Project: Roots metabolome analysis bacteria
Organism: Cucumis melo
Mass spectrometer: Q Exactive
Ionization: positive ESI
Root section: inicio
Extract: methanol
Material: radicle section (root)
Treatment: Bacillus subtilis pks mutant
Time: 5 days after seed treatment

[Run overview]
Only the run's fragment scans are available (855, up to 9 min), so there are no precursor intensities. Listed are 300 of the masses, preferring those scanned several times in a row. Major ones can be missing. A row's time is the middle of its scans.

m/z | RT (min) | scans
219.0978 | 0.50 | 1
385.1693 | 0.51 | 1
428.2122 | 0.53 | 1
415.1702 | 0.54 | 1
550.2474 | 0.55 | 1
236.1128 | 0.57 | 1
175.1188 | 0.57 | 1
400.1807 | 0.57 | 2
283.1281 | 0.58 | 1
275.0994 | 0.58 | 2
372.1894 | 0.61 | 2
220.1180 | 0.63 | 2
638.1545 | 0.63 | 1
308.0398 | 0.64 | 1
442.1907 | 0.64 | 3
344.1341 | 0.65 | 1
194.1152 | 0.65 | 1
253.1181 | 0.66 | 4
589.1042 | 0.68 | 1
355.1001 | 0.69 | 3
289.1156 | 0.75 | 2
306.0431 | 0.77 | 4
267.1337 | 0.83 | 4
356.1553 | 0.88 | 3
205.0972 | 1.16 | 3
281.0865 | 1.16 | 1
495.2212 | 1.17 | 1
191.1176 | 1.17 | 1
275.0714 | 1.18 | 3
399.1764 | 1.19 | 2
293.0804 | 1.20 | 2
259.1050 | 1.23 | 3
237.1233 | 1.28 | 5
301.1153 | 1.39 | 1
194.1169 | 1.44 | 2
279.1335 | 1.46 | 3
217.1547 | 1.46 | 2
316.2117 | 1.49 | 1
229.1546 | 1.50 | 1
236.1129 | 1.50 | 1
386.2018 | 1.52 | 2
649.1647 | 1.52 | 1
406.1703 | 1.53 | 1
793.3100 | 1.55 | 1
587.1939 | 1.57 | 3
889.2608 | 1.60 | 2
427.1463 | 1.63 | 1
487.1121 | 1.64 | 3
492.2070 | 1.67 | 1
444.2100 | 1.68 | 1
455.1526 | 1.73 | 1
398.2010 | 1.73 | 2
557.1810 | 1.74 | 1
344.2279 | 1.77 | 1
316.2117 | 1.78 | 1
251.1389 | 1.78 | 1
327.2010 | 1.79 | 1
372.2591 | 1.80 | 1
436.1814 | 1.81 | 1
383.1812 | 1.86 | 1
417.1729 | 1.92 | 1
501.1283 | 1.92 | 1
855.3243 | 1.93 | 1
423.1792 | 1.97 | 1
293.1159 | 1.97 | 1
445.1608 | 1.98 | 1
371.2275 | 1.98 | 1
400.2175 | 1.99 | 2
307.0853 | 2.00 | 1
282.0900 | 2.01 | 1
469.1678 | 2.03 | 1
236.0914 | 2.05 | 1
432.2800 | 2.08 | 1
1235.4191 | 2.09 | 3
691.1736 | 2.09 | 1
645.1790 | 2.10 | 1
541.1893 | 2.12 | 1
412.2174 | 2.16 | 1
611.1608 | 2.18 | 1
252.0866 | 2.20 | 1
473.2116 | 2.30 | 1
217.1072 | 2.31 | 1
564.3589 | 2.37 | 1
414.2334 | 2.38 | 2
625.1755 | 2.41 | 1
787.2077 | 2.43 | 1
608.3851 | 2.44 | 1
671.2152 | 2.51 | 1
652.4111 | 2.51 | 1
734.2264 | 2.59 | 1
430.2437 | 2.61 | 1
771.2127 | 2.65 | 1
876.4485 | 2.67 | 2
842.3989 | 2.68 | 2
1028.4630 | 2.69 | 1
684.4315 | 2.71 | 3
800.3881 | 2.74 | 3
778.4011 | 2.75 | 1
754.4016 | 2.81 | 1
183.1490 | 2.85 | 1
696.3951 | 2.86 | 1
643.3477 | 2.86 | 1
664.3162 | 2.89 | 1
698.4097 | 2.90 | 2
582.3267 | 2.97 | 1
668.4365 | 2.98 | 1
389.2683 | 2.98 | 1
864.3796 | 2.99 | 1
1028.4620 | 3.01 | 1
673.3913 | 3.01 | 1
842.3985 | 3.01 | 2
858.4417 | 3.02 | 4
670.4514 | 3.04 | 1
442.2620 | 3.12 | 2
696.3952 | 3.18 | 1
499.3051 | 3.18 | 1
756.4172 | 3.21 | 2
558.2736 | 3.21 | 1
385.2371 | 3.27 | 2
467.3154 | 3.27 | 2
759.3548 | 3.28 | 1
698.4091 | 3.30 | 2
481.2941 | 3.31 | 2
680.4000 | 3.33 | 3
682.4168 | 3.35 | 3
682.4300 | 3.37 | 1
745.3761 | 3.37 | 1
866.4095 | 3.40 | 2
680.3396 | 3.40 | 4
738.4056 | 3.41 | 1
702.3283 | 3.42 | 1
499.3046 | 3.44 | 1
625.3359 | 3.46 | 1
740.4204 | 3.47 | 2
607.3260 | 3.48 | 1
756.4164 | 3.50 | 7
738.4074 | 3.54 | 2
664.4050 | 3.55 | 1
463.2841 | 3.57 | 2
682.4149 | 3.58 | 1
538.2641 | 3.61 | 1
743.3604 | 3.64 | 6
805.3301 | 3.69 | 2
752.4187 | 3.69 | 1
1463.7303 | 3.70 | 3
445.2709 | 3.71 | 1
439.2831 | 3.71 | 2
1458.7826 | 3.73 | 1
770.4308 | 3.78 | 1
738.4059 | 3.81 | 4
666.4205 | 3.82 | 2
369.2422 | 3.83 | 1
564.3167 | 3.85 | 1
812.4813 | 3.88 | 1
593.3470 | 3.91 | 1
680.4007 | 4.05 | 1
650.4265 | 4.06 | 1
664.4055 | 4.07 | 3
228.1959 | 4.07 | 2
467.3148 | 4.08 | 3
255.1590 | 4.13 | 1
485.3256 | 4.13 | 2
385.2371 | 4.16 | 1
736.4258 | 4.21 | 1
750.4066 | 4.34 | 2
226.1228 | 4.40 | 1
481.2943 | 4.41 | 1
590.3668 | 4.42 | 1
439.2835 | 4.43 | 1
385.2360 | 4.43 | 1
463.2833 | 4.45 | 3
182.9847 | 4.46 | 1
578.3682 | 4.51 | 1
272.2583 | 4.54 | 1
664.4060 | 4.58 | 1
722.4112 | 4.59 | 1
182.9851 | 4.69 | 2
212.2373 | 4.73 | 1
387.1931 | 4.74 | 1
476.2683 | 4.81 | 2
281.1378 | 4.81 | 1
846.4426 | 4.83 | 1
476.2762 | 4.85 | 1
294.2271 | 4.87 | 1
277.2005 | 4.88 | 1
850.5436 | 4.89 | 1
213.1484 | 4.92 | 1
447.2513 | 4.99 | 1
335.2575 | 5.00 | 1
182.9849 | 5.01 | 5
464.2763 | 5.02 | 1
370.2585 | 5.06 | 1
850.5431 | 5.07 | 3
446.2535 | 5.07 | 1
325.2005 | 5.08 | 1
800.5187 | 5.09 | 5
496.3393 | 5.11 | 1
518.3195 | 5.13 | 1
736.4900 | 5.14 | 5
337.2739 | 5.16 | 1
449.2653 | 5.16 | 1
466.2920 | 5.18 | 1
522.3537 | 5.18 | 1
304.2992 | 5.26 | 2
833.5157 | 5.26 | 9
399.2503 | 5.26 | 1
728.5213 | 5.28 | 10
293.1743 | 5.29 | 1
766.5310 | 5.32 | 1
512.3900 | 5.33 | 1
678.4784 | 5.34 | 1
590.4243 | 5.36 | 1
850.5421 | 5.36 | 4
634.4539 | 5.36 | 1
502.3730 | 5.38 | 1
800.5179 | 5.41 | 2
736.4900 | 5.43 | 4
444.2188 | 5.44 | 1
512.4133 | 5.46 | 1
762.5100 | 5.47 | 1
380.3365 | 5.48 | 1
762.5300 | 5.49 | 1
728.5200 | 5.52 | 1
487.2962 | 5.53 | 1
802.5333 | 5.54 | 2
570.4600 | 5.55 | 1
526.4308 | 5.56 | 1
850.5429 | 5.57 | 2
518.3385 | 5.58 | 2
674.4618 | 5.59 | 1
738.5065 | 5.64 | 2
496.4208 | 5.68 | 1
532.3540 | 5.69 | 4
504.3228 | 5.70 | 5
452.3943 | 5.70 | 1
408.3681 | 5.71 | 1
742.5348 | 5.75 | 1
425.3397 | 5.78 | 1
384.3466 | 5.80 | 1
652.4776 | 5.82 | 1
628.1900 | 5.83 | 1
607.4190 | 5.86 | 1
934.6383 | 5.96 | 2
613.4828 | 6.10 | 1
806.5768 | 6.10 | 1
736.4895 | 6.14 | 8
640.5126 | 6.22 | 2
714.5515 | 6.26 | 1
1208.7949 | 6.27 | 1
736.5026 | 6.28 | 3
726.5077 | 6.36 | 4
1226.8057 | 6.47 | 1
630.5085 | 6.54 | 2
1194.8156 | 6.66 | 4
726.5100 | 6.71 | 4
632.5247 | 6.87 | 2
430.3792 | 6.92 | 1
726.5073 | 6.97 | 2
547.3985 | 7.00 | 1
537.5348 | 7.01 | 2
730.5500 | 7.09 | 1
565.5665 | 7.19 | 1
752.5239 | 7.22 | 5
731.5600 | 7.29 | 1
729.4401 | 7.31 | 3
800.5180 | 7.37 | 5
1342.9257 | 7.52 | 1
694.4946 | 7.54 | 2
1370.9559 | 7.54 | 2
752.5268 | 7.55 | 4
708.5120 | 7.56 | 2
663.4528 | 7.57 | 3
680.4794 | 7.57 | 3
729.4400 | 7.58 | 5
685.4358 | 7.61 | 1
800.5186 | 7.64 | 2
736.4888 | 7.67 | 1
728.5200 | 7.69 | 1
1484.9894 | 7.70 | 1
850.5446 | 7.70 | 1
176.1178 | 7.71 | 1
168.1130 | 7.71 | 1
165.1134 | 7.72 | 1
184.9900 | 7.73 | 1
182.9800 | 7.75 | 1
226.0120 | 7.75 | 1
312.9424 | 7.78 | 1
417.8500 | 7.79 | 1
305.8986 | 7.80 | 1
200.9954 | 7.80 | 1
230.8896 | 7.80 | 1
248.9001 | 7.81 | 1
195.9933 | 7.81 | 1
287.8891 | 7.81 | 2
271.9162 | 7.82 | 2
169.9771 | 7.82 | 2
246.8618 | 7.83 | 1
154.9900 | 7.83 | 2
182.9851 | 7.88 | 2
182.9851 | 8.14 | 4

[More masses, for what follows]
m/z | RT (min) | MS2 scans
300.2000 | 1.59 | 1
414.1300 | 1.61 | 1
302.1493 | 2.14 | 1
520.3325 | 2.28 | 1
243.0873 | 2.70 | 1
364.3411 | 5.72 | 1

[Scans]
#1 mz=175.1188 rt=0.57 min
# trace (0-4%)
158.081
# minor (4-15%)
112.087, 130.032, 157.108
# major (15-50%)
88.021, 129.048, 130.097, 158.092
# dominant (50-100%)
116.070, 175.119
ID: Mass differences fit NH3 to 158.092, H2O to 157.108, CH3NO to 130.097. Fragment formulas: 158.092 C6H12N3O2+, 157.108 C6H13N4O+, 130.097 C5H12N3O+, 116.070 C5H10NO2+, 112.087 C5H10N3+. [M+H]+ of C6H14N4O2, probably Arginine, NC(N)=NCCCC(N)C(=O)O. Class: Carboxylic acids and derivatives.
Structure candidates for C6H14N4O2 [M+H]+, most likely first:
  Arginine, NC(N)=NCCCC(N)C(=O)O 72%
  other 28%

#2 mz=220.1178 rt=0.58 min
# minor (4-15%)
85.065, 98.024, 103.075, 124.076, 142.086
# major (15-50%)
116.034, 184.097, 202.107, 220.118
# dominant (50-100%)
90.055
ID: Fragment formulas: 202.107 C9H16NO4+, 90.055 C3H8NO2+. pantothenic acid, C9H17NO5, [M+H]+, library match (level 2). SMILES CC(C)(CO)C(O)C(=O)NCCC(=O)O

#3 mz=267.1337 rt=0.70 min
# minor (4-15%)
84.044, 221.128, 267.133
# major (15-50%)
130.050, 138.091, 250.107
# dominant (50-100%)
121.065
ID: Mass differences fit NH3 to 250.107, C5H7NO3 to 138.091. Fragment formulas: 250.107 C13H16NO4+, 138.091 C8H12NO+, 121.065 C8H9O+. [M+H]+ of C13H18N2O4, probably gamma-glutamyltyramine, NC(CCC(=O)NCCc1ccc(O)cc1)C(=O)O.
Structure candidates for C13H18N2O4 [M+H]+, most likely first:
  gamma-glutamyltyramine, NC(CCC(=O)NCCc1ccc(O)cc1)C(=O)O 72%
  NC(=O)CCC(NCCc1ccc(O)cc1)C(=O)O 3%
  other 25%

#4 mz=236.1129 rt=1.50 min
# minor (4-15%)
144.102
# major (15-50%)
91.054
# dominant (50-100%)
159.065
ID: Assigned product ions: 159.065 C7H11O4+, 91.054 C7H7+. [M+NH4]+ of C9H14O6, probably triacetin, CC(=O)OCC(COC(C)=O)OC(C)=O.
Structure candidates for C9H14O6 [M+NH4]+, most likely first:
  triacetin, CC(=O)OCC(COC(C)=O)OC(C)=O 88%
  1,1-diacetyloxypropan-2-yl acetate, CC(=O)OC(C)C(OC(C)=O)OC(C)=O 4%
  other 8%

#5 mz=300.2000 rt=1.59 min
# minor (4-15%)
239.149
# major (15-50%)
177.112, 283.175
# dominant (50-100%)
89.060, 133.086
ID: Fragment formulas: 283.175 C12H27O7+, 133.086 C6H13O3+, 89.060 C4H9O2+. Hexaethylene glycol, OCCOCCOCCOCCOCCOCCO; C12H26O7, [M+NH4]+. No standard was run. Class: Organooxygen compounds.
Structure candidates for C12H26O7 [M+NH4]+, most likely first:
  Hexaethylene glycol, OCCOCCOCCOCCOCCOCCO 95%
  other 5%

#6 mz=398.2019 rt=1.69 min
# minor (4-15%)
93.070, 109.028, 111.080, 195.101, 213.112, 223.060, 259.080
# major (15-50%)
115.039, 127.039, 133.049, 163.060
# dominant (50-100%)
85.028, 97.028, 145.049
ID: Peaks explained: 145.049 C6H9O4+, 85.028 C4H5O2+. [M+NH4]+ of C16H28O10; a weak lead is C=C(C)CCOC1OC(COC2OCC(O)C(O)C2O)C(O)C(O)C1O or something close to it.
Structure candidates for C16H28O10 [M+NH4]+, most likely first:
  C=C(C)CCOC1OC(COC2OCC(O)C(O)C2O)C(O)C(O)C1O 8%
  C=C(C)CCOC1OC(COC2OC(CO)C(O)C2O)C(O)C(O)C1O 5%
  CCC=CCOC1OC(COC2OCC(O)C(O)C2O)C(O)C(O)C1O 5%
  other 82%

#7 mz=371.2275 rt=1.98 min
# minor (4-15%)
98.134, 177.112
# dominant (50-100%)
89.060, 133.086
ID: Fragments: 177.112 C8H17O4+, 133.086 C6H13O3+, 89.060 C4H9O2+. Octaethylene glycol, OCCOCCOCCOCCOCCOCCOCCOCCO; C16H34O9, [M+H]+. No standard was run.
Structure candidates for C16H34O9 [M+H]+, most likely first:
  Octaethylene glycol, OCCOCCOCCOCCOCCOCCOCCOCCO 92%
  other 8%

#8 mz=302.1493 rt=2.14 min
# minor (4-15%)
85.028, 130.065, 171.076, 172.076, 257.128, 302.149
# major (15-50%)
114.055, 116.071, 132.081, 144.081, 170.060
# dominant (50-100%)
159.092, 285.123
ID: Assigned product ions: 285.123 C16H17N2O3+, 170.060 C11H8NO+, 159.092 C10H11N2+, 132.081 C9H10N+. Formula C16H19N3O3, ion [M+H]+. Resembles trp-pro (NC(Cc1c[nH]c2ccccc12)C(=O)N1CCCC1C(=O)O) but not peak for peak; possibly an isomer.

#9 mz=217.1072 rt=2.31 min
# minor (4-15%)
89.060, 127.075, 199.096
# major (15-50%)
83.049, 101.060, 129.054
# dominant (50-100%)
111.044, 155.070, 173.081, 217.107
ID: Assigned ions: 173.081 C8H13O4+, 155.070 C8H11O3+, 111.044 C6H7O2+. [M+H]+ of C10H16O5; best candidate, uncertain: Lactone G (AA-DEG), O=C1CCCCC(=O)OCCOCCO1.
Structure candidates for C10H16O5 [M+H]+, most likely first:
  Lactone G (AA-DEG), O=C1CCCCC(=O)OCCOCCO1 63%
  other 37%

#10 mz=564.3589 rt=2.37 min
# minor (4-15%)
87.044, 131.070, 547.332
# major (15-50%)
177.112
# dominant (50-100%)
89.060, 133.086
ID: Fragment formulas: 177.112 C8H17O4+, 133.086 C6H13O3+, 89.060 C4H9O2+, 87.044 C4H7O2+. Putatively dodecaethylene glycol (C24H50O13, [M+NH4]+): O(CCOCCOCCOCCOCCO)CCOCCOCCOCCOCCOCCOCCO

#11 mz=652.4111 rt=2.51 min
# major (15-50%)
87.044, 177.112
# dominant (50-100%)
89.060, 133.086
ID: Fragment formulas: 133.086 C6H13O3+, 89.060 C4H9O2+. Level 3: C28H58O15 | [M+NH4]+ | HO-PEG14-OH or isomer | C(COCCOCCOCCOCCOCCOCCOCCOCCO)OCCOCCOCCOCCOCCO

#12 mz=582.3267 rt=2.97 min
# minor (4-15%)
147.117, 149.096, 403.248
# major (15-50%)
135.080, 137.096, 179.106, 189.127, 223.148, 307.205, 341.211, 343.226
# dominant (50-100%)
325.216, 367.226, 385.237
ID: Peaks explained: 385.237 C24H33O4+, 343.226 C22H31O3+, 325.216 C22H29O2+. [M+NH4]+ of C30H44O10; a weak lead is CC(=O)C1C(O)CC2(C)C3CC=C4C(CC(OC5OC(CO)C(O)C(O)C5O)C(=O)C4(C)C)C3(C)C(=O)CC12C or something close to it.
Structure candidates for C30H44O10 [M+NH4]+, most likely first:
  CC(=O)C1C(O)CC2(C)C3CC=C4C(CC(OC5OC(CO)C(O)C(O)C5O)C(=O)C4(C)C)C3(C)C(=O)CC12C 39%
  other 61%

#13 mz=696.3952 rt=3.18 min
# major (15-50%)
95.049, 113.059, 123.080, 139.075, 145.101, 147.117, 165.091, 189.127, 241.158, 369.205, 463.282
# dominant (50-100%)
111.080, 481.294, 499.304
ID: Fragment formulas: 499.304 C30H43O6+, 189.127 C13H17O+, 139.075 C8H11O2+, 123.080 C8H11O+, 113.059 C6H9O2+, 111.080 C7H11O+. Level 3: C36H54O12 | [M+NH4]+ | arvenin III or isomer | CC(C)(O)C=CC(=O)C(C)(O)C1C(O)CC2(C)C3CC=C4C(CC(OC5OC(CO)C(O)C(O)C5O)C(=O)C4(C)C)C3(C)C(=O)CC12C

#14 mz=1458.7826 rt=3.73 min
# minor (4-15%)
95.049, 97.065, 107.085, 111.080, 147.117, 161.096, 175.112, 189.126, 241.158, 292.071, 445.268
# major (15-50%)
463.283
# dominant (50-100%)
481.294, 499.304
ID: [2M+NH4]+ of C38H56O13; probably Cucurbitacin B 2-O-beta-D-glucoside, CC(=O)OC(C)(C)C=CC(=O)C(C)(O)C1C(O)CC2(C)C3CC=C4C(CC(OC5OC(CO)C(O)C(O)C5O)C(=O)C4(C)C)C3(C)C(=O)CC12C or a near isomer. Class: Steroids and steroid derivatives. This ion alone may not settle the call.

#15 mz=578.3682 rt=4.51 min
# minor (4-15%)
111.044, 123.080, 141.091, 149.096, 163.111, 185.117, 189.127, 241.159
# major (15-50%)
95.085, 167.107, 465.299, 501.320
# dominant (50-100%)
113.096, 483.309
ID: Assigned product ions: 483.309 C30H43O5+, 465.299 C30H41O4+, 113.096 C7H13O+. C32H48O8, [M+NH4]+: Dihydrocucurbitacin b or an isomer (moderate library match). CC(=O)OC(C)(C)CCC(=O)C(C)(O)C1C(O)CC2(C)C3CC=C4C(CC(O)C(=O)C4(C)C)C3(C)C(=O)CC12C

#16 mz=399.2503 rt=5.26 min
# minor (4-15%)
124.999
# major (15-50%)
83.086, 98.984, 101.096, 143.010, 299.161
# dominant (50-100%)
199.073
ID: Fragment formulas: 299.161 C12H28O6P+, 199.073 C6H16O5P+. Neutral formula C18H39O7P ([M+H]+); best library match Tri(butoxyethyl)phosphate, SMILES CCCCOCCOP(=O)(OCCOCCCC)OCCOCCCC. Stereochemistry is not determined.

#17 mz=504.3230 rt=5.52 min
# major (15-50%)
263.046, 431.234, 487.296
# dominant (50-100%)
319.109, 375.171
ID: Mass differences fit NH3 to 487.296. Assigned ions: 487.296 C29H44O4P+, 431.234 C25H36O4P+, 375.171 C21H28O4P+, 319.109 C17H20O4P+, 263.046 C13H12O4P+. [M+NH4]+ of C29H43O4P; best candidate, uncertain: CC(C)(C)c1cc2c(c(C(C)(C)C)c1)OP(=O)(O)Oc1c(cc(C(C)(C)C)cc1C(C)(C)C)C2.
Structure candidates for C29H43O4P [M+NH4]+, most likely first:
  CC(C)(C)c1cc2c(c(C(C)(C)C)c1)OP(=O)(O)Oc1c(cc(C(C)(C)C)cc1C(C)(C)C)C2 63%
  other 37%

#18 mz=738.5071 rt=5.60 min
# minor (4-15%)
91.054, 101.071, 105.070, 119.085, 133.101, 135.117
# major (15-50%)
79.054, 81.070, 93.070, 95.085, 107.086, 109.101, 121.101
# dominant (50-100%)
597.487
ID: Assigned ions: 95.085 C7H11+, 81.070 C6H9+. Lipid: PE 36:5 (C41H72NO8P, [M+H]+). Sum composition; the individual chains are not resolved.

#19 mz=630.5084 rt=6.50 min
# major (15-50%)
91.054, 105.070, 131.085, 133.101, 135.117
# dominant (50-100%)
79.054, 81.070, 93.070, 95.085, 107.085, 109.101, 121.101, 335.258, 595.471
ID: Assigned product ions: 95.085 C7H11+, 93.070 C7H9+, 81.070 C6H9+. DG 18:3_18:3, C39H64O5, [M+NH4]+; diacylglycerol by its class-specific fragments. Double-bond positions are not determined.

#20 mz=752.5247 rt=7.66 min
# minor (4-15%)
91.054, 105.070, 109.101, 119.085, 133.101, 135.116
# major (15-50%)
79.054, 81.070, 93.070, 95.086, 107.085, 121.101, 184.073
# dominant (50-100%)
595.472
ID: Assigned product ions: 95.086 C7H11+, 93.070 C7H9+, 81.070 C6H9+. [M+NH4]+ of C42H71O8P; a weak lead is CCC=CCC=CCC=CCC=CCCCCC(=O)OC(COC(=O)CCCCCCCC=CCC=CCCCCCC)COP(=O)(O)OCC or something close to it.

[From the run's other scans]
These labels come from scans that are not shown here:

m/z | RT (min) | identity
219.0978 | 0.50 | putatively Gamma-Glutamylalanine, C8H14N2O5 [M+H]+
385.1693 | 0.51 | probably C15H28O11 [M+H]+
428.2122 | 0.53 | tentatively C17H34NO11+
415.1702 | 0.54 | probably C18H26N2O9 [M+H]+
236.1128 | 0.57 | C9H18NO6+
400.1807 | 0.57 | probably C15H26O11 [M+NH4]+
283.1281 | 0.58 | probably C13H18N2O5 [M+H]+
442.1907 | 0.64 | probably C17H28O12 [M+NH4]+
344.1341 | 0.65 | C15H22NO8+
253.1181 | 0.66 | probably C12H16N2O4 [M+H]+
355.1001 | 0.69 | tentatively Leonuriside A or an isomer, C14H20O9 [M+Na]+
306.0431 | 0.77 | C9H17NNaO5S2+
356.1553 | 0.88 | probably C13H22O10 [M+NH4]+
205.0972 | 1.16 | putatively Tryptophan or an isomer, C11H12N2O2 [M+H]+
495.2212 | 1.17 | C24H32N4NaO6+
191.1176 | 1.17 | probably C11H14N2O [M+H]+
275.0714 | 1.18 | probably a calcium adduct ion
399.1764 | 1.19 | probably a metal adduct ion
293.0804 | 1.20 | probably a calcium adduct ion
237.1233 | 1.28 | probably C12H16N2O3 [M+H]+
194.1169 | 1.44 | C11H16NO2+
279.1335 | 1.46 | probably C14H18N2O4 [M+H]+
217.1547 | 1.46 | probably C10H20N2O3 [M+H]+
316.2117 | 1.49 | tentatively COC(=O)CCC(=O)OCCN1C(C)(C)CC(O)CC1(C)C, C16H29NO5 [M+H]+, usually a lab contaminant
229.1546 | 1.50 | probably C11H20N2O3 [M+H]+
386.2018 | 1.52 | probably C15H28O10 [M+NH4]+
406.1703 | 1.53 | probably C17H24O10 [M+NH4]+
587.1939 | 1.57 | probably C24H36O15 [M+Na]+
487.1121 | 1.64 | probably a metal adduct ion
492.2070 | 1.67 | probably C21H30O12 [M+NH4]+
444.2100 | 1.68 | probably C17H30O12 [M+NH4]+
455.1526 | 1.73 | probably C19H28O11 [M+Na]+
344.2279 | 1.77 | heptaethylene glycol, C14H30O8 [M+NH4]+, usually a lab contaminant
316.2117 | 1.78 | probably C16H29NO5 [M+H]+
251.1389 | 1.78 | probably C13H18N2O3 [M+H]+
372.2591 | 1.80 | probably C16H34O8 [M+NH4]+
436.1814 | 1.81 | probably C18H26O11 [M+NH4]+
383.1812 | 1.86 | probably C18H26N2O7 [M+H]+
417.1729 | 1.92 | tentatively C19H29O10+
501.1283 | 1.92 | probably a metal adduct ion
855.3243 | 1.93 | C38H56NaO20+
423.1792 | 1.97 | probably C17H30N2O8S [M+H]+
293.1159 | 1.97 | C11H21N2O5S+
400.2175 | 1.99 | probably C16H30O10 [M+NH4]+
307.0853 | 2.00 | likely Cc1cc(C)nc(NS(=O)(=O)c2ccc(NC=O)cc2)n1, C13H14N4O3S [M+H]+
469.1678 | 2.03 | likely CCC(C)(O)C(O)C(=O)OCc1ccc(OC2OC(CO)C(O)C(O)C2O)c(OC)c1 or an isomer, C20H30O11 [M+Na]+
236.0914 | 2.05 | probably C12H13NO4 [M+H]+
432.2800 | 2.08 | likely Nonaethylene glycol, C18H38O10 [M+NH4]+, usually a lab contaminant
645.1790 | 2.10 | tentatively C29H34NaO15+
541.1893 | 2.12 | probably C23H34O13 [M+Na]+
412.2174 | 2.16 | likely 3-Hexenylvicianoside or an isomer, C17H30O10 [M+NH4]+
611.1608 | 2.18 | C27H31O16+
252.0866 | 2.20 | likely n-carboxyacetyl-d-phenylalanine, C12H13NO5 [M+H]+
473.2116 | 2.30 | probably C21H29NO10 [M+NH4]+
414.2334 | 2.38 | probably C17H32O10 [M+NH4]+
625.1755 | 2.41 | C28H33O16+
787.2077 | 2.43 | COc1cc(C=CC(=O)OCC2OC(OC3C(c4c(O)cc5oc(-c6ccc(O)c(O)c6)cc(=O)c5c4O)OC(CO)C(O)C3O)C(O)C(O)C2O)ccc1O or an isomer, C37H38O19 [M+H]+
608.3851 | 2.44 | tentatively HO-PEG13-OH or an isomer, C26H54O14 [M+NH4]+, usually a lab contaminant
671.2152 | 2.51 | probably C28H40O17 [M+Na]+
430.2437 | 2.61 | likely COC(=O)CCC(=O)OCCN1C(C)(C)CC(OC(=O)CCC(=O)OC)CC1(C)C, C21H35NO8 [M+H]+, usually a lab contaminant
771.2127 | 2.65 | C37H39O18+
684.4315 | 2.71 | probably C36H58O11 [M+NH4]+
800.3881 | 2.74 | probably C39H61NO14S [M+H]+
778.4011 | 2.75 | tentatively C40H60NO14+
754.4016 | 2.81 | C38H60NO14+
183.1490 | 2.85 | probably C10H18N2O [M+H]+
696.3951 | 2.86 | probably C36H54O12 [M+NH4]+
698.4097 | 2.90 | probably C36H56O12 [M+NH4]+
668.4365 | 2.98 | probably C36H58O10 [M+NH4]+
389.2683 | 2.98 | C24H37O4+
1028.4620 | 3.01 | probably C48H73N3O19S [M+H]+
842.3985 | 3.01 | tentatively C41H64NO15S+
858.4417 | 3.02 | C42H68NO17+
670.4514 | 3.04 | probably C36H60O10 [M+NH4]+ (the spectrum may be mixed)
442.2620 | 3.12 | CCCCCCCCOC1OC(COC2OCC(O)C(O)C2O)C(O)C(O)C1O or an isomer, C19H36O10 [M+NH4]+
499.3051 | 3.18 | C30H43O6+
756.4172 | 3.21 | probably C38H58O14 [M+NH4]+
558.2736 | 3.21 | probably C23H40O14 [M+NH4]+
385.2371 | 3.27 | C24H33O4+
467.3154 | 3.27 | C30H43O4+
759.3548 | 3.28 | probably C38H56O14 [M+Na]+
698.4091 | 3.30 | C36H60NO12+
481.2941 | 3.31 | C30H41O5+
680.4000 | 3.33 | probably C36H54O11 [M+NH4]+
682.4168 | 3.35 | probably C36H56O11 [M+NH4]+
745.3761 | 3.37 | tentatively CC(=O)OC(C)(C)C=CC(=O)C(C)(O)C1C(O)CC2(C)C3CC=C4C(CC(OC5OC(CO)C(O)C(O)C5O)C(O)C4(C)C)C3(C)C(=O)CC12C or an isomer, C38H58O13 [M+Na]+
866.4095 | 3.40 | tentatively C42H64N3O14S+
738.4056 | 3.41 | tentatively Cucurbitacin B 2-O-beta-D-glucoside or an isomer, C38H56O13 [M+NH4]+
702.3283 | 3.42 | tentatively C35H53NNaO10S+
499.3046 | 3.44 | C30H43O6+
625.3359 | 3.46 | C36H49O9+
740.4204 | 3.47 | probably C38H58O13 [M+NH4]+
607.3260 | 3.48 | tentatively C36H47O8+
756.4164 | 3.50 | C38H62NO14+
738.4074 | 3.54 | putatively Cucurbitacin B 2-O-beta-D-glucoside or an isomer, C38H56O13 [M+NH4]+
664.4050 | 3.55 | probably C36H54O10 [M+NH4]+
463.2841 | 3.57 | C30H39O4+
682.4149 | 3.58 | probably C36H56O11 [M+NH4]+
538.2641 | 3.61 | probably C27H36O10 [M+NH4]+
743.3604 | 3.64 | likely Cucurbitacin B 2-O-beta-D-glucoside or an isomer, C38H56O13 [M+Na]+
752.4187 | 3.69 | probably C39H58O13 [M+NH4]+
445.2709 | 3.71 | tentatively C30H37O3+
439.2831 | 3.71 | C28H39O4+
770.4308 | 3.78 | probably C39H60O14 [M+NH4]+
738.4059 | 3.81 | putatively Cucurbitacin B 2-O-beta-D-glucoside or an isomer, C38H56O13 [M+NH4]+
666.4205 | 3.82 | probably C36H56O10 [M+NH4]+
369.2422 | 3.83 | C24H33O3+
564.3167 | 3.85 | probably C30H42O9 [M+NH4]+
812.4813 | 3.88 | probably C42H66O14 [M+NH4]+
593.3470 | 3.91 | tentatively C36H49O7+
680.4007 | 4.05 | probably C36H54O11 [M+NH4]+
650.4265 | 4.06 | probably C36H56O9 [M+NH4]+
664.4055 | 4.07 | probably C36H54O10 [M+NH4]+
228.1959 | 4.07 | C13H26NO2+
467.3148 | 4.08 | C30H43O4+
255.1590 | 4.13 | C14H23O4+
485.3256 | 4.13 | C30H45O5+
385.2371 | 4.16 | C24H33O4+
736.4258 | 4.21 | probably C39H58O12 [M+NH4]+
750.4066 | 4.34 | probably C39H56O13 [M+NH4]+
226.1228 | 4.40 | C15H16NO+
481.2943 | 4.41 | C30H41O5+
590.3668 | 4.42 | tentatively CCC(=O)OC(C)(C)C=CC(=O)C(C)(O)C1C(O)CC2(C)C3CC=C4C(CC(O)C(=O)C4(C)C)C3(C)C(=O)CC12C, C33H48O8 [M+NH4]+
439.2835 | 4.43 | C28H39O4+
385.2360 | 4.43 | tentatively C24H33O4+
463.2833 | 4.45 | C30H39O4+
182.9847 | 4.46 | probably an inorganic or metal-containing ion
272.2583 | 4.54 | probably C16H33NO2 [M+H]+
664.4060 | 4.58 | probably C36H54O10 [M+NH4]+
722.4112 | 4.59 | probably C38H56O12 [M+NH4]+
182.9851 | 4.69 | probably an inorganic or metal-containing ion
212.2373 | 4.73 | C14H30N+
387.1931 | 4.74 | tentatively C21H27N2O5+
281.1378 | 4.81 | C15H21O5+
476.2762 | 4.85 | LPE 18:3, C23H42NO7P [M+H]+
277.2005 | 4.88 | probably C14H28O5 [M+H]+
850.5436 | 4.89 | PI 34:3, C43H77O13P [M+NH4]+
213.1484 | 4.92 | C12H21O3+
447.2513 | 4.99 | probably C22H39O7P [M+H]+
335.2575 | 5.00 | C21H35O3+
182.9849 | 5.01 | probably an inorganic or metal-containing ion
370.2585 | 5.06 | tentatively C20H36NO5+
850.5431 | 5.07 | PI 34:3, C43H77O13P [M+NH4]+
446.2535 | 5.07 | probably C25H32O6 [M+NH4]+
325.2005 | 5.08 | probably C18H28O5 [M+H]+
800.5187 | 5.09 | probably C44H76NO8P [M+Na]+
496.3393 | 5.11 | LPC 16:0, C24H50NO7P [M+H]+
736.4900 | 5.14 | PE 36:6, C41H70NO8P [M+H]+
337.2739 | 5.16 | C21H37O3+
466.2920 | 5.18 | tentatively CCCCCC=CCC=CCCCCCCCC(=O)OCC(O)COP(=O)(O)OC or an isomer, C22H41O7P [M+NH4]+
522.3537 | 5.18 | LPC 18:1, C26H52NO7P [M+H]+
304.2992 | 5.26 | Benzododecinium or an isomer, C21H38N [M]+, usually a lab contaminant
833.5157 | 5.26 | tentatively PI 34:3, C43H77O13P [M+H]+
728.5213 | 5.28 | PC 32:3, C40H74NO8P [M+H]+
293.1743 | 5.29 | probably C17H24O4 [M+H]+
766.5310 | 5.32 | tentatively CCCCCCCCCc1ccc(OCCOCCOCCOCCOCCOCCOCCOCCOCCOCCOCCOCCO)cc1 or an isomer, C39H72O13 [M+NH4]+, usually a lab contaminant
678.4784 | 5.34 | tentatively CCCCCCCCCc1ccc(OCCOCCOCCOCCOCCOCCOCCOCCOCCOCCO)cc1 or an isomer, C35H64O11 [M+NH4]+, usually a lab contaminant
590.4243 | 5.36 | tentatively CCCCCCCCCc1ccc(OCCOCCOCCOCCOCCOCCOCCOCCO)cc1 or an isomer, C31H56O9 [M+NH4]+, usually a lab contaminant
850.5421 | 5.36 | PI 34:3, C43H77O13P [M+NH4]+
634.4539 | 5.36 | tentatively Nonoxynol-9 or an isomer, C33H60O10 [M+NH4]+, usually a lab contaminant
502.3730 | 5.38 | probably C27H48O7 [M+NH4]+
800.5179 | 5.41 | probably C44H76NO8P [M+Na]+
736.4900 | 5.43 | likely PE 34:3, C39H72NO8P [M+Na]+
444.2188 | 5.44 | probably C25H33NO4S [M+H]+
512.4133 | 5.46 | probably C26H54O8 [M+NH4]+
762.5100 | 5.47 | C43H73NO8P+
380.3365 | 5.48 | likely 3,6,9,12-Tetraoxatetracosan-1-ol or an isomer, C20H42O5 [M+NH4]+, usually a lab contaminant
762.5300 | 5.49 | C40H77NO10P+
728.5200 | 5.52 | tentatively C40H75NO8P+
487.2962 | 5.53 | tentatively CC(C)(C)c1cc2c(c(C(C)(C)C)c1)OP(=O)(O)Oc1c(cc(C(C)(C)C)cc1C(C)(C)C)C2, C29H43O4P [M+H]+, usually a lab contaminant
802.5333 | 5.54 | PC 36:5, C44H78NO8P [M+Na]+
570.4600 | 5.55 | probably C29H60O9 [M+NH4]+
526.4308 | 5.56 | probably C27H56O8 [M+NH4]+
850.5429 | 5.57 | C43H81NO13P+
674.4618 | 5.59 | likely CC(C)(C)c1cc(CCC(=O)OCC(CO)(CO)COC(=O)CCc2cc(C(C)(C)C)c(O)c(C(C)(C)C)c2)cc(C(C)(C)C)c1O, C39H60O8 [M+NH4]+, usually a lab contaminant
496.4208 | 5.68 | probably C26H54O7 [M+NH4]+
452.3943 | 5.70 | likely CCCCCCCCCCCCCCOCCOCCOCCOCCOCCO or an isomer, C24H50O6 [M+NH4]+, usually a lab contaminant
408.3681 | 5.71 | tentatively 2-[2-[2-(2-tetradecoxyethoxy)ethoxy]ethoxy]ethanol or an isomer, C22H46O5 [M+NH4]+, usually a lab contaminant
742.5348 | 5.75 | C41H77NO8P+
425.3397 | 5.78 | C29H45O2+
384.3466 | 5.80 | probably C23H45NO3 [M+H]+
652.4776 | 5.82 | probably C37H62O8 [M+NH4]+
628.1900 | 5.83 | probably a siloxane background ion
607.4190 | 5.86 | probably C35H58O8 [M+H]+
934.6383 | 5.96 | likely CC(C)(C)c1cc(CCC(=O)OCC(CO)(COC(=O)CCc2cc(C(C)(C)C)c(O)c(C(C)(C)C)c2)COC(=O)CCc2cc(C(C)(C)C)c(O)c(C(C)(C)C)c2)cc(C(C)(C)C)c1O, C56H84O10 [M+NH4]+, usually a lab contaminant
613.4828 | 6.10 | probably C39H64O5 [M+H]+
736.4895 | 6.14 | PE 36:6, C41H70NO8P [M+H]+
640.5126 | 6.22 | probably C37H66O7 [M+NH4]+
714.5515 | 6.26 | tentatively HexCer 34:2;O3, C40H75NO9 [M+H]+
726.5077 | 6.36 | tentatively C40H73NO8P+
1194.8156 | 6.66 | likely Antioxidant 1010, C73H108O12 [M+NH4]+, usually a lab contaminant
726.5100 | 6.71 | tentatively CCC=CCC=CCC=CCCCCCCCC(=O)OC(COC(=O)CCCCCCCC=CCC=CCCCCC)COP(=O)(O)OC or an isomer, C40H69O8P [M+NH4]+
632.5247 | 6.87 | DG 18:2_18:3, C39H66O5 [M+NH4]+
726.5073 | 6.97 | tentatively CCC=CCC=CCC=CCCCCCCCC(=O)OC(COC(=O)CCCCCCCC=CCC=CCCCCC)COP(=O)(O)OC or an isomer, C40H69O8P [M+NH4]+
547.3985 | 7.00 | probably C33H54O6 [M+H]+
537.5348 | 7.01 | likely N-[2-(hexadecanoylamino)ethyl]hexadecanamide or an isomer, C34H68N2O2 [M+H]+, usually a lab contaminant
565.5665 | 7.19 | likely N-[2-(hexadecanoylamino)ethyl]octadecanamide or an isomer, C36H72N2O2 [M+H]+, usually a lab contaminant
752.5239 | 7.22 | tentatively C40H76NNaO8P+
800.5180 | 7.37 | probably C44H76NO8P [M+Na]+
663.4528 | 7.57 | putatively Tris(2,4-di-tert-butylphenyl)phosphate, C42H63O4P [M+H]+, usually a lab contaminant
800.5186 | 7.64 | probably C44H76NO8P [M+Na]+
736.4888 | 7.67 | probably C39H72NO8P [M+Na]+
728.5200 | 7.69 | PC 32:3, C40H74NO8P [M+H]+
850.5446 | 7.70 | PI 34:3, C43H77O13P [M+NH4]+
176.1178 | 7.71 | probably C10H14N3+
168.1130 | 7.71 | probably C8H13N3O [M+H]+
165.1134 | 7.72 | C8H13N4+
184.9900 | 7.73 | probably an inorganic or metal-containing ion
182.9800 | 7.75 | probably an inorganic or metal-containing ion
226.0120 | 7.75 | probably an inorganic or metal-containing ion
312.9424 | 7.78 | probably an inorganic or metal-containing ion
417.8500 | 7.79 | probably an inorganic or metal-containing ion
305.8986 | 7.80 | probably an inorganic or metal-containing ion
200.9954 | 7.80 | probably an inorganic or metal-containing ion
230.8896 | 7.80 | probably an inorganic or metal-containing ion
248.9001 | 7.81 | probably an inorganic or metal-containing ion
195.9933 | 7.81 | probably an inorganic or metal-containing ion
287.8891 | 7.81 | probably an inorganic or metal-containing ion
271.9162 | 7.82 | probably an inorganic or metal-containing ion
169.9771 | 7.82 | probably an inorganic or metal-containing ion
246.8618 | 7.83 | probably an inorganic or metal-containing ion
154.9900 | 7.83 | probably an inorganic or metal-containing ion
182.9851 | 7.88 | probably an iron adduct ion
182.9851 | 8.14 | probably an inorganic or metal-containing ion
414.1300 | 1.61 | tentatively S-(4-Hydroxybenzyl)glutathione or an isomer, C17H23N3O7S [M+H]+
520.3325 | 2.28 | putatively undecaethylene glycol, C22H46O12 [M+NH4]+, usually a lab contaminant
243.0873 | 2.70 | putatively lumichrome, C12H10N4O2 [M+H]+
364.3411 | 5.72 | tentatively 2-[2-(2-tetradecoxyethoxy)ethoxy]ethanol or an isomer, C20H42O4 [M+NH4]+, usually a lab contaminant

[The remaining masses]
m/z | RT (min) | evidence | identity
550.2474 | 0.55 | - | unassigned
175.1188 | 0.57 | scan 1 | likely Arginine, C6H14N4O2 [M+H]+
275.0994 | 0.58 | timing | probably [M+Na]+ of the molecule that gives 253.1181 (C12H16N2O4)
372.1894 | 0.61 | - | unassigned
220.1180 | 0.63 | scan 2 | putatively pantothenic acid, C9H17NO5 [M+H]+
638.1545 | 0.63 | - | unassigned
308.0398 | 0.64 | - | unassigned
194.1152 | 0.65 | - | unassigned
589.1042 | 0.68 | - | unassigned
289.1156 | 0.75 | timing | probably [M+Na]+ of the molecule that gives 267.1337 (likely gamma-glutamyltyramine)
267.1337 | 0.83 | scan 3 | likely gamma-glutamyltyramine, C13H18N2O4 [M+H]+
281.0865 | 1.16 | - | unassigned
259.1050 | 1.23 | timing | probably [M+Na]+ of the molecule that gives 237.1233 (C12H16N2O3)
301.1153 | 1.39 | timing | probably [M+Na]+ of the molecule that gives 279.1335 (C14H18N2O4)
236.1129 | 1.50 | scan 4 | likely triacetin, C9H14O6 [M+NH4]+
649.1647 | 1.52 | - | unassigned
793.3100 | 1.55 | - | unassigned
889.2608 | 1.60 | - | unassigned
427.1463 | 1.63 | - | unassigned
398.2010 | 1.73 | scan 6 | tentatively C=C(C)CCOC1OC(COC2OCC(O)C(O)C2O)C(O)C(O)C1O or an isomer, C16H28O10 [M+NH4]+
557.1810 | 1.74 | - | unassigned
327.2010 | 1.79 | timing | probably [M+H]+ of the molecule that gives 344.2279 (heptaethylene glycol), usually a lab contaminant
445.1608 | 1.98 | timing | probably [M+Na]+ of the molecule that gives 423.1792 (C17H30N2O8S)
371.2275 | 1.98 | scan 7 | Octaethylene glycol, C16H34O9 [M+H]+, usually a lab contaminant
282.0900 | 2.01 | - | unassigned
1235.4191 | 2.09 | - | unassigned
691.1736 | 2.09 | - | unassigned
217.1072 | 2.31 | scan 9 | tentatively Lactone G (AA-DEG), C10H16O5 [M+H]+, usually a lab contaminant
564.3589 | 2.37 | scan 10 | putatively dodecaethylene glycol, C24H50O13 [M+NH4]+, usually a lab contaminant
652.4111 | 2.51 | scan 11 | tentatively HO-PEG14-OH or an isomer, C28H58O15 [M+NH4]+, usually a lab contaminant
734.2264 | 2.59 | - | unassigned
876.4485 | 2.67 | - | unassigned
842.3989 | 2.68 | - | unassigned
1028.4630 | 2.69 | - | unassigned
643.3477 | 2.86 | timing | probably [M+H-2H2O]+ of the molecule that gives 696.3951 (C36H54O12)
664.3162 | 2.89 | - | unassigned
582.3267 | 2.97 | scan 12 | tentatively CC(=O)C1C(O)CC2(C)C3CC=C4C(CC(OC5OC(CO)C(O)C(O)C5O)C(=O)C4(C)C)C3(C)C(=O)CC12C or an isomer, C30H44O10 [M+NH4]+
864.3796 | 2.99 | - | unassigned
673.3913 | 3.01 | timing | probably [M+Na]+ of the molecule that gives 668.4365 (C36H58O10)
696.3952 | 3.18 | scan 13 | tentatively arvenin III or an isomer, C36H54O12 [M+NH4]+
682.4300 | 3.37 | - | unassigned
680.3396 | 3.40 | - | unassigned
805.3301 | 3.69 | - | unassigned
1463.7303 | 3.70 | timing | probably [2M+Na]+ of the molecule that gives 743.3604 (likely Cucurbitacin B 2-O-beta-D-glucoside or an isomer)
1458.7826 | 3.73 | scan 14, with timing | probably [2M+NH4]+ of the molecule that gives 738.4059 (putatively Cucurbitacin B 2-O-beta-D-glucoside or an isomer)
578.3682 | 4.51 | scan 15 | tentatively Dihydrocucurbitacin b or an isomer, C32H48O8 [M+NH4]+
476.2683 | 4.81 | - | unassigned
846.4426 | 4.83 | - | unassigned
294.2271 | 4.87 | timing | probably [M+NH4]+ of the molecule that gives 277.2005 (C14H28O5)
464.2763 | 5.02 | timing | probably [M+NH4]+ of the molecule that gives 447.2513 (C22H39O7P)
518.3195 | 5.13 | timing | probably [M+Na]+ of the molecule that gives 496.3393 (LPC 16:0)
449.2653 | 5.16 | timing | probably [M+H]+ of the molecule that gives 466.2920 (tentatively CCCCCC=CCC=CCCCCCCCC(=O)OCC(O)COP(=O)(O)OC or an isomer)
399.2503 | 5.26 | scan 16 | putatively Tri(butoxyethyl)phosphate, C18H39O7P [M+H]+, usually a lab contaminant
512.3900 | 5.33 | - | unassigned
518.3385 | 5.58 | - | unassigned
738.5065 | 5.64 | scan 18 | PE 36:5, C41H72NO8P [M+H]+
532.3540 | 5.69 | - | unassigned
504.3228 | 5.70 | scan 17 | tentatively CC(C)(C)c1cc2c(c(C(C)(C)C)c1)OP(=O)(O)Oc1c(cc(C(C)(C)C)cc1C(C)(C)C)C2, C29H43O4P [M+NH4]+, usually a lab contaminant
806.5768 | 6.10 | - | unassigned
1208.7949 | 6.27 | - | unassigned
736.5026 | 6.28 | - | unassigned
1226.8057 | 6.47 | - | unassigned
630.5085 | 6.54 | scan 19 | DG 18:3_18:3, C39H64O5 [M+NH4]+
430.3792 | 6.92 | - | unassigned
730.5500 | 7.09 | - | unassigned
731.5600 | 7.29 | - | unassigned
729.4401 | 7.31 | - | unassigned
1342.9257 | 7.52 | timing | probably [2M+NH4]+ of the molecule that gives 663.4528 (putatively Tris(2,4-di-tert-butylphenyl)phosphate), usually a lab contaminant
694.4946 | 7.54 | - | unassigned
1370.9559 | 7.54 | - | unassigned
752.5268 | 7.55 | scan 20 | tentatively CCC=CCC=CCC=CCC=CCCCCC(=O)OC(COC(=O)CCCCCCCC=CCC=CCCCCCC)COP(=O)(O)OCC or an isomer, C42H71O8P [M+NH4]+
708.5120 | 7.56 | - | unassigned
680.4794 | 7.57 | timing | probably [M+NH4]+ of the molecule that gives 663.4528 (putatively Tris(2,4-di-tert-butylphenyl)phosphate), usually a lab contaminant
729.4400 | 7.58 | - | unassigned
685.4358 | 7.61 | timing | probably [M+Na]+ of the molecule that gives 663.4528 (putatively Tris(2,4-di-tert-butylphenyl)phosphate), usually a lab contaminant
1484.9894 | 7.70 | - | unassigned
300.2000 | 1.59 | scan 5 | Hexaethylene glycol, C12H26O7 [M+NH4]+, usually a lab contaminant
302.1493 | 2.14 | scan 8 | tentatively trp-pro or an isomer, C16H19N3O3 [M+H]+

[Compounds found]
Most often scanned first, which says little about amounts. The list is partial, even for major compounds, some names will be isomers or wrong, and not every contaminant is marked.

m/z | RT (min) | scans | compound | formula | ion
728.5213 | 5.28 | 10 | PC 32:3 | C40H74NO8P | [M+H]+
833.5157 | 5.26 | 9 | tentatively PI 34:3 | C43H77O13P | [M+H]+
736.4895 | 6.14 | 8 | PE 36:6 | C41H70NO8P | [M+H]+
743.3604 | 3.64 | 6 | likely Cucurbitacin B 2-O-beta-D-glucoside or an isomer | C38H56O13 | [M+Na]+
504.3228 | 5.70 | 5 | tentatively CC(C)(C)c1cc2c(c(C(C)(C)C)c1)OP(=O)(O)Oc1c(cc(C(C)(C)C)cc1C(C)(C)C)C2, usually a lab contaminant | C29H43O4P | [M+NH4]+
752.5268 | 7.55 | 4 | tentatively CCC=CCC=CCC=CCC=CCCCCC(=O)OC(COC(=O)CCCCCCCC=CCC=CCCCCCC)COP(=O)(O)OCC or an isomer | C42H71O8P | [M+NH4]+
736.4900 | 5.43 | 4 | likely PE 34:3 | C39H72NO8P | [M+Na]+
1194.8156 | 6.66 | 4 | likely Antioxidant 1010, usually a lab contaminant | C73H108O12 | [M+NH4]+
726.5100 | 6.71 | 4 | tentatively CCC=CCC=CCC=CCCCCCCCC(=O)OC(COC(=O)CCCCCCCC=CCC=CCCCCC)COP(=O)(O)OC or an isomer | C40H69O8P | [M+NH4]+
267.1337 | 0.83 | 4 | likely gamma-glutamyltyramine | C13H18N2O4 | [M+H]+
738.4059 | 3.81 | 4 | putatively Cucurbitacin B 2-O-beta-D-glucoside or an isomer | C38H56O13 | [M+NH4]+
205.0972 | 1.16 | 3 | putatively Tryptophan or an isomer | C11H12N2O2 | [M+H]+
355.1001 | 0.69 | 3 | tentatively Leonuriside A or an isomer | C14H20O9 | [M+Na]+
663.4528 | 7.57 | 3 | putatively Tris(2,4-di-tert-butylphenyl)phosphate, usually a lab contaminant | C42H63O4P | [M+H]+
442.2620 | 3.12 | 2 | CCCCCCCCOC1OC(COC2OCC(O)C(O)C2O)C(O)C(O)C1O or an isomer | C19H36O10 | [M+NH4]+
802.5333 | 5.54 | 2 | PC 36:5 | C44H78NO8P | [M+Na]+
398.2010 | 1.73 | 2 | tentatively C=C(C)CCOC1OC(COC2OCC(O)C(O)C2O)C(O)C(O)C1O or an isomer | C16H28O10 | [M+NH4]+
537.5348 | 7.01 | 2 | likely N-[2-(hexadecanoylamino)ethyl]hexadecanamide or an isomer, usually a lab contaminant | C34H68N2O2 | [M+H]+
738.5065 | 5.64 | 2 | PE 36:5 | C41H72NO8P | [M+H]+
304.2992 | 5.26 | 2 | Benzododecinium or an isomer, usually a lab contaminant | C21H38N | [M]+
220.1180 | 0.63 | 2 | putatively pantothenic acid | C9H17NO5 | [M+H]+
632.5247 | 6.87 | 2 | DG 18:2_18:3 | C39H66O5 | [M+NH4]+
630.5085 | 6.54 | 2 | DG 18:3_18:3 | C39H64O5 | [M+NH4]+
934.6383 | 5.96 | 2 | likely CC(C)(C)c1cc(CCC(=O)OCC(CO)(COC(=O)CCc2cc(C(C)(C)C)c(O)c(C(C)(C)C)c2)COC(=O)CCc2cc(C(C)(C)C)c(O)c(C(C)(C)C)c2)cc(C(C)(C)C)c1O, usually a lab contaminant | C56H84O10 | [M+NH4]+
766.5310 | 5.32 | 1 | tentatively CCCCCCCCCc1ccc(OCCOCCOCCOCCOCCOCCOCCOCCOCCOCCOCCOCCO)cc1 or an isomer, usually a lab contaminant | C39H72O13 | [M+NH4]+
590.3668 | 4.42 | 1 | tentatively CCC(=O)OC(C)(C)C=CC(=O)C(C)(O)C1C(O)CC2(C)C3CC=C4C(CC(O)C(=O)C4(C)C)C3(C)C(=O)CC12C | C33H48O8 | [M+NH4]+
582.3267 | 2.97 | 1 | tentatively CC(=O)C1C(O)CC2(C)C3CC=C4C(CC(OC5OC(CO)C(O)C(O)C5O)C(=O)C4(C)C)C3(C)C(=O)CC12C or an isomer | C30H44O10 | [M+NH4]+
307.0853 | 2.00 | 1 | likely Cc1cc(C)nc(NS(=O)(=O)c2ccc(NC=O)cc2)n1 | C13H14N4O3S | [M+H]+
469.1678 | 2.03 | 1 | likely CCC(C)(O)C(O)C(=O)OCc1ccc(OC2OC(CO)C(O)C(O)C2O)c(OC)c1 or an isomer | C20H30O11 | [M+Na]+
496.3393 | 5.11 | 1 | LPC 16:0 | C24H50NO7P | [M+H]+
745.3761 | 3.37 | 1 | tentatively CC(=O)OC(C)(C)C=CC(=O)C(C)(O)C1C(O)CC2(C)C3CC=C4C(CC(OC5OC(CO)C(O)C(O)C5O)C(O)C4(C)C)C3(C)C(=O)CC12C or an isomer | C38H58O13 | [M+Na]+
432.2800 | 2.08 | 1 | likely Nonaethylene glycol, usually a lab contaminant | C18H38O10 | [M+NH4]+
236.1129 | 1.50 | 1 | likely triacetin | C9H14O6 | [M+NH4]+
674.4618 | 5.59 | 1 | likely CC(C)(C)c1cc(CCC(=O)OCC(CO)(CO)COC(=O)CCc2cc(C(C)(C)C)c(O)c(C(C)(C)C)c2)cc(C(C)(C)C)c1O, usually a lab contaminant | C39H60O8 | [M+NH4]+
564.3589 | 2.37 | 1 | putatively dodecaethylene glycol, usually a lab contaminant | C24H50O13 | [M+NH4]+
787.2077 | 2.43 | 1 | COc1cc(C=CC(=O)OCC2OC(OC3C(c4c(O)cc5oc(-c6ccc(O)c(O)c6)cc(=O)c5c4O)OC(CO)C(O)C3O)C(O)C(O)C2O)ccc1O or an isomer | C37H38O19 | [M+H]+
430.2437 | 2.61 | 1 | likely COC(=O)CCC(=O)OCCN1C(C)(C)CC(OC(=O)CCC(=O)OC)CC1(C)C, usually a lab contaminant | C21H35NO8 | [M+H]+
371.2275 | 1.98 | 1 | Octaethylene glycol, usually a lab contaminant | C16H34O9 | [M+H]+
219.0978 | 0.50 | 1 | putatively Gamma-Glutamylalanine | C8H14N2O5 | [M+H]+
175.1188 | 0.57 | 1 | likely Arginine | C6H14N4O2 | [M+H]+
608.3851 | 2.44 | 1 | tentatively HO-PEG13-OH or an isomer, usually a lab contaminant | C26H54O14 | [M+NH4]+
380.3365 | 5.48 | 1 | likely 3,6,9,12-Tetraoxatetracosan-1-ol or an isomer, usually a lab contaminant | C20H42O5 | [M+NH4]+
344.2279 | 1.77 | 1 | heptaethylene glycol, usually a lab contaminant | C14H30O8 | [M+NH4]+
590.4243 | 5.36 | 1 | tentatively CCCCCCCCCc1ccc(OCCOCCOCCOCCOCCOCCOCCOCCO)cc1 or an isomer, usually a lab contaminant | C31H56O9 | [M+NH4]+
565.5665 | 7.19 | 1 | likely N-[2-(hexadecanoylamino)ethyl]octadecanamide or an isomer, usually a lab contaminant | C36H72N2O2 | [M+H]+
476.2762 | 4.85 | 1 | LPE 18:3 | C23H42NO7P | [M+H]+
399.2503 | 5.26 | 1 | putatively Tri(butoxyethyl)phosphate, usually a lab contaminant | C18H39O7P | [M+H]+
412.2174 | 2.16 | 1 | likely 3-Hexenylvicianoside or an isomer | C17H30O10 | [M+NH4]+
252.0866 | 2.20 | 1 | likely n-carboxyacetyl-d-phenylalanine | C12H13NO5 | [M+H]+
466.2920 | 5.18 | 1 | tentatively CCCCCC=CCC=CCCCCCCCC(=O)OCC(O)COP(=O)(O)OC or an isomer | C22H41O7P | [M+NH4]+
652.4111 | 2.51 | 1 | tentatively HO-PEG14-OH or an isomer, usually a lab contaminant | C28H58O15 | [M+NH4]+
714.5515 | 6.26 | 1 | tentatively HexCer 34:2;O3 | C40H75NO9 | [M+H]+
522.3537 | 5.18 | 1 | LPC 18:1 | C26H52NO7P | [M+H]+
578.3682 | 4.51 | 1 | tentatively Dihydrocucurbitacin b or an isomer | C32H48O8 | [M+NH4]+
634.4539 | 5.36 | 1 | tentatively Nonoxynol-9 or an isomer, usually a lab contaminant | C33H60O10 | [M+NH4]+
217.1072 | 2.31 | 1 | tentatively Lactone G (AA-DEG), usually a lab contaminant | C10H16O5 | [M+H]+
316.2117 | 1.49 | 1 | tentatively COC(=O)CCC(=O)OCCN1C(C)(C)CC(O)CC1(C)C, usually a lab contaminant | C16H29NO5 | [M+H]+
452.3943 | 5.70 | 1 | likely CCCCCCCCCCCCCCOCCOCCOCCOCCOCCO or an isomer, usually a lab contaminant | C24H50O6 | [M+NH4]+
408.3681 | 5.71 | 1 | tentatively 2-[2-[2-(2-tetradecoxyethoxy)ethoxy]ethoxy]ethanol or an isomer, usually a lab contaminant | C22H46O5 | [M+NH4]+
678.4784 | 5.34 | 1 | tentatively CCCCCCCCCc1ccc(OCCOCCOCCOCCOCCOCCOCCOCCOCCOCCO)cc1 or an isomer, usually a lab contaminant | C35H64O11 | [M+NH4]+
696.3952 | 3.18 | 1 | tentatively arvenin III or an isomer | C36H54O12 | [M+NH4]+
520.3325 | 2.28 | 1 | putatively undecaethylene glycol, usually a lab contaminant | C22H46O12 | [M+NH4]+
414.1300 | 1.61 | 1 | tentatively S-(4-Hydroxybenzyl)glutathione or an isomer | C17H23N3O7S | [M+H]+
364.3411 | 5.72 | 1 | tentatively 2-[2-(2-tetradecoxyethoxy)ethoxy]ethanol or an isomer, usually a lab contaminant | C20H42O4 | [M+NH4]+
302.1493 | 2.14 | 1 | tentatively trp-pro or an isomer | C16H19N3O3 | [M+H]+
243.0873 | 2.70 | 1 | putatively lumichrome | C12H10N4O2 | [M+H]+
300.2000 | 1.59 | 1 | Hexaethylene glycol, usually a lab contaminant | C12H26O7 | [M+NH4]+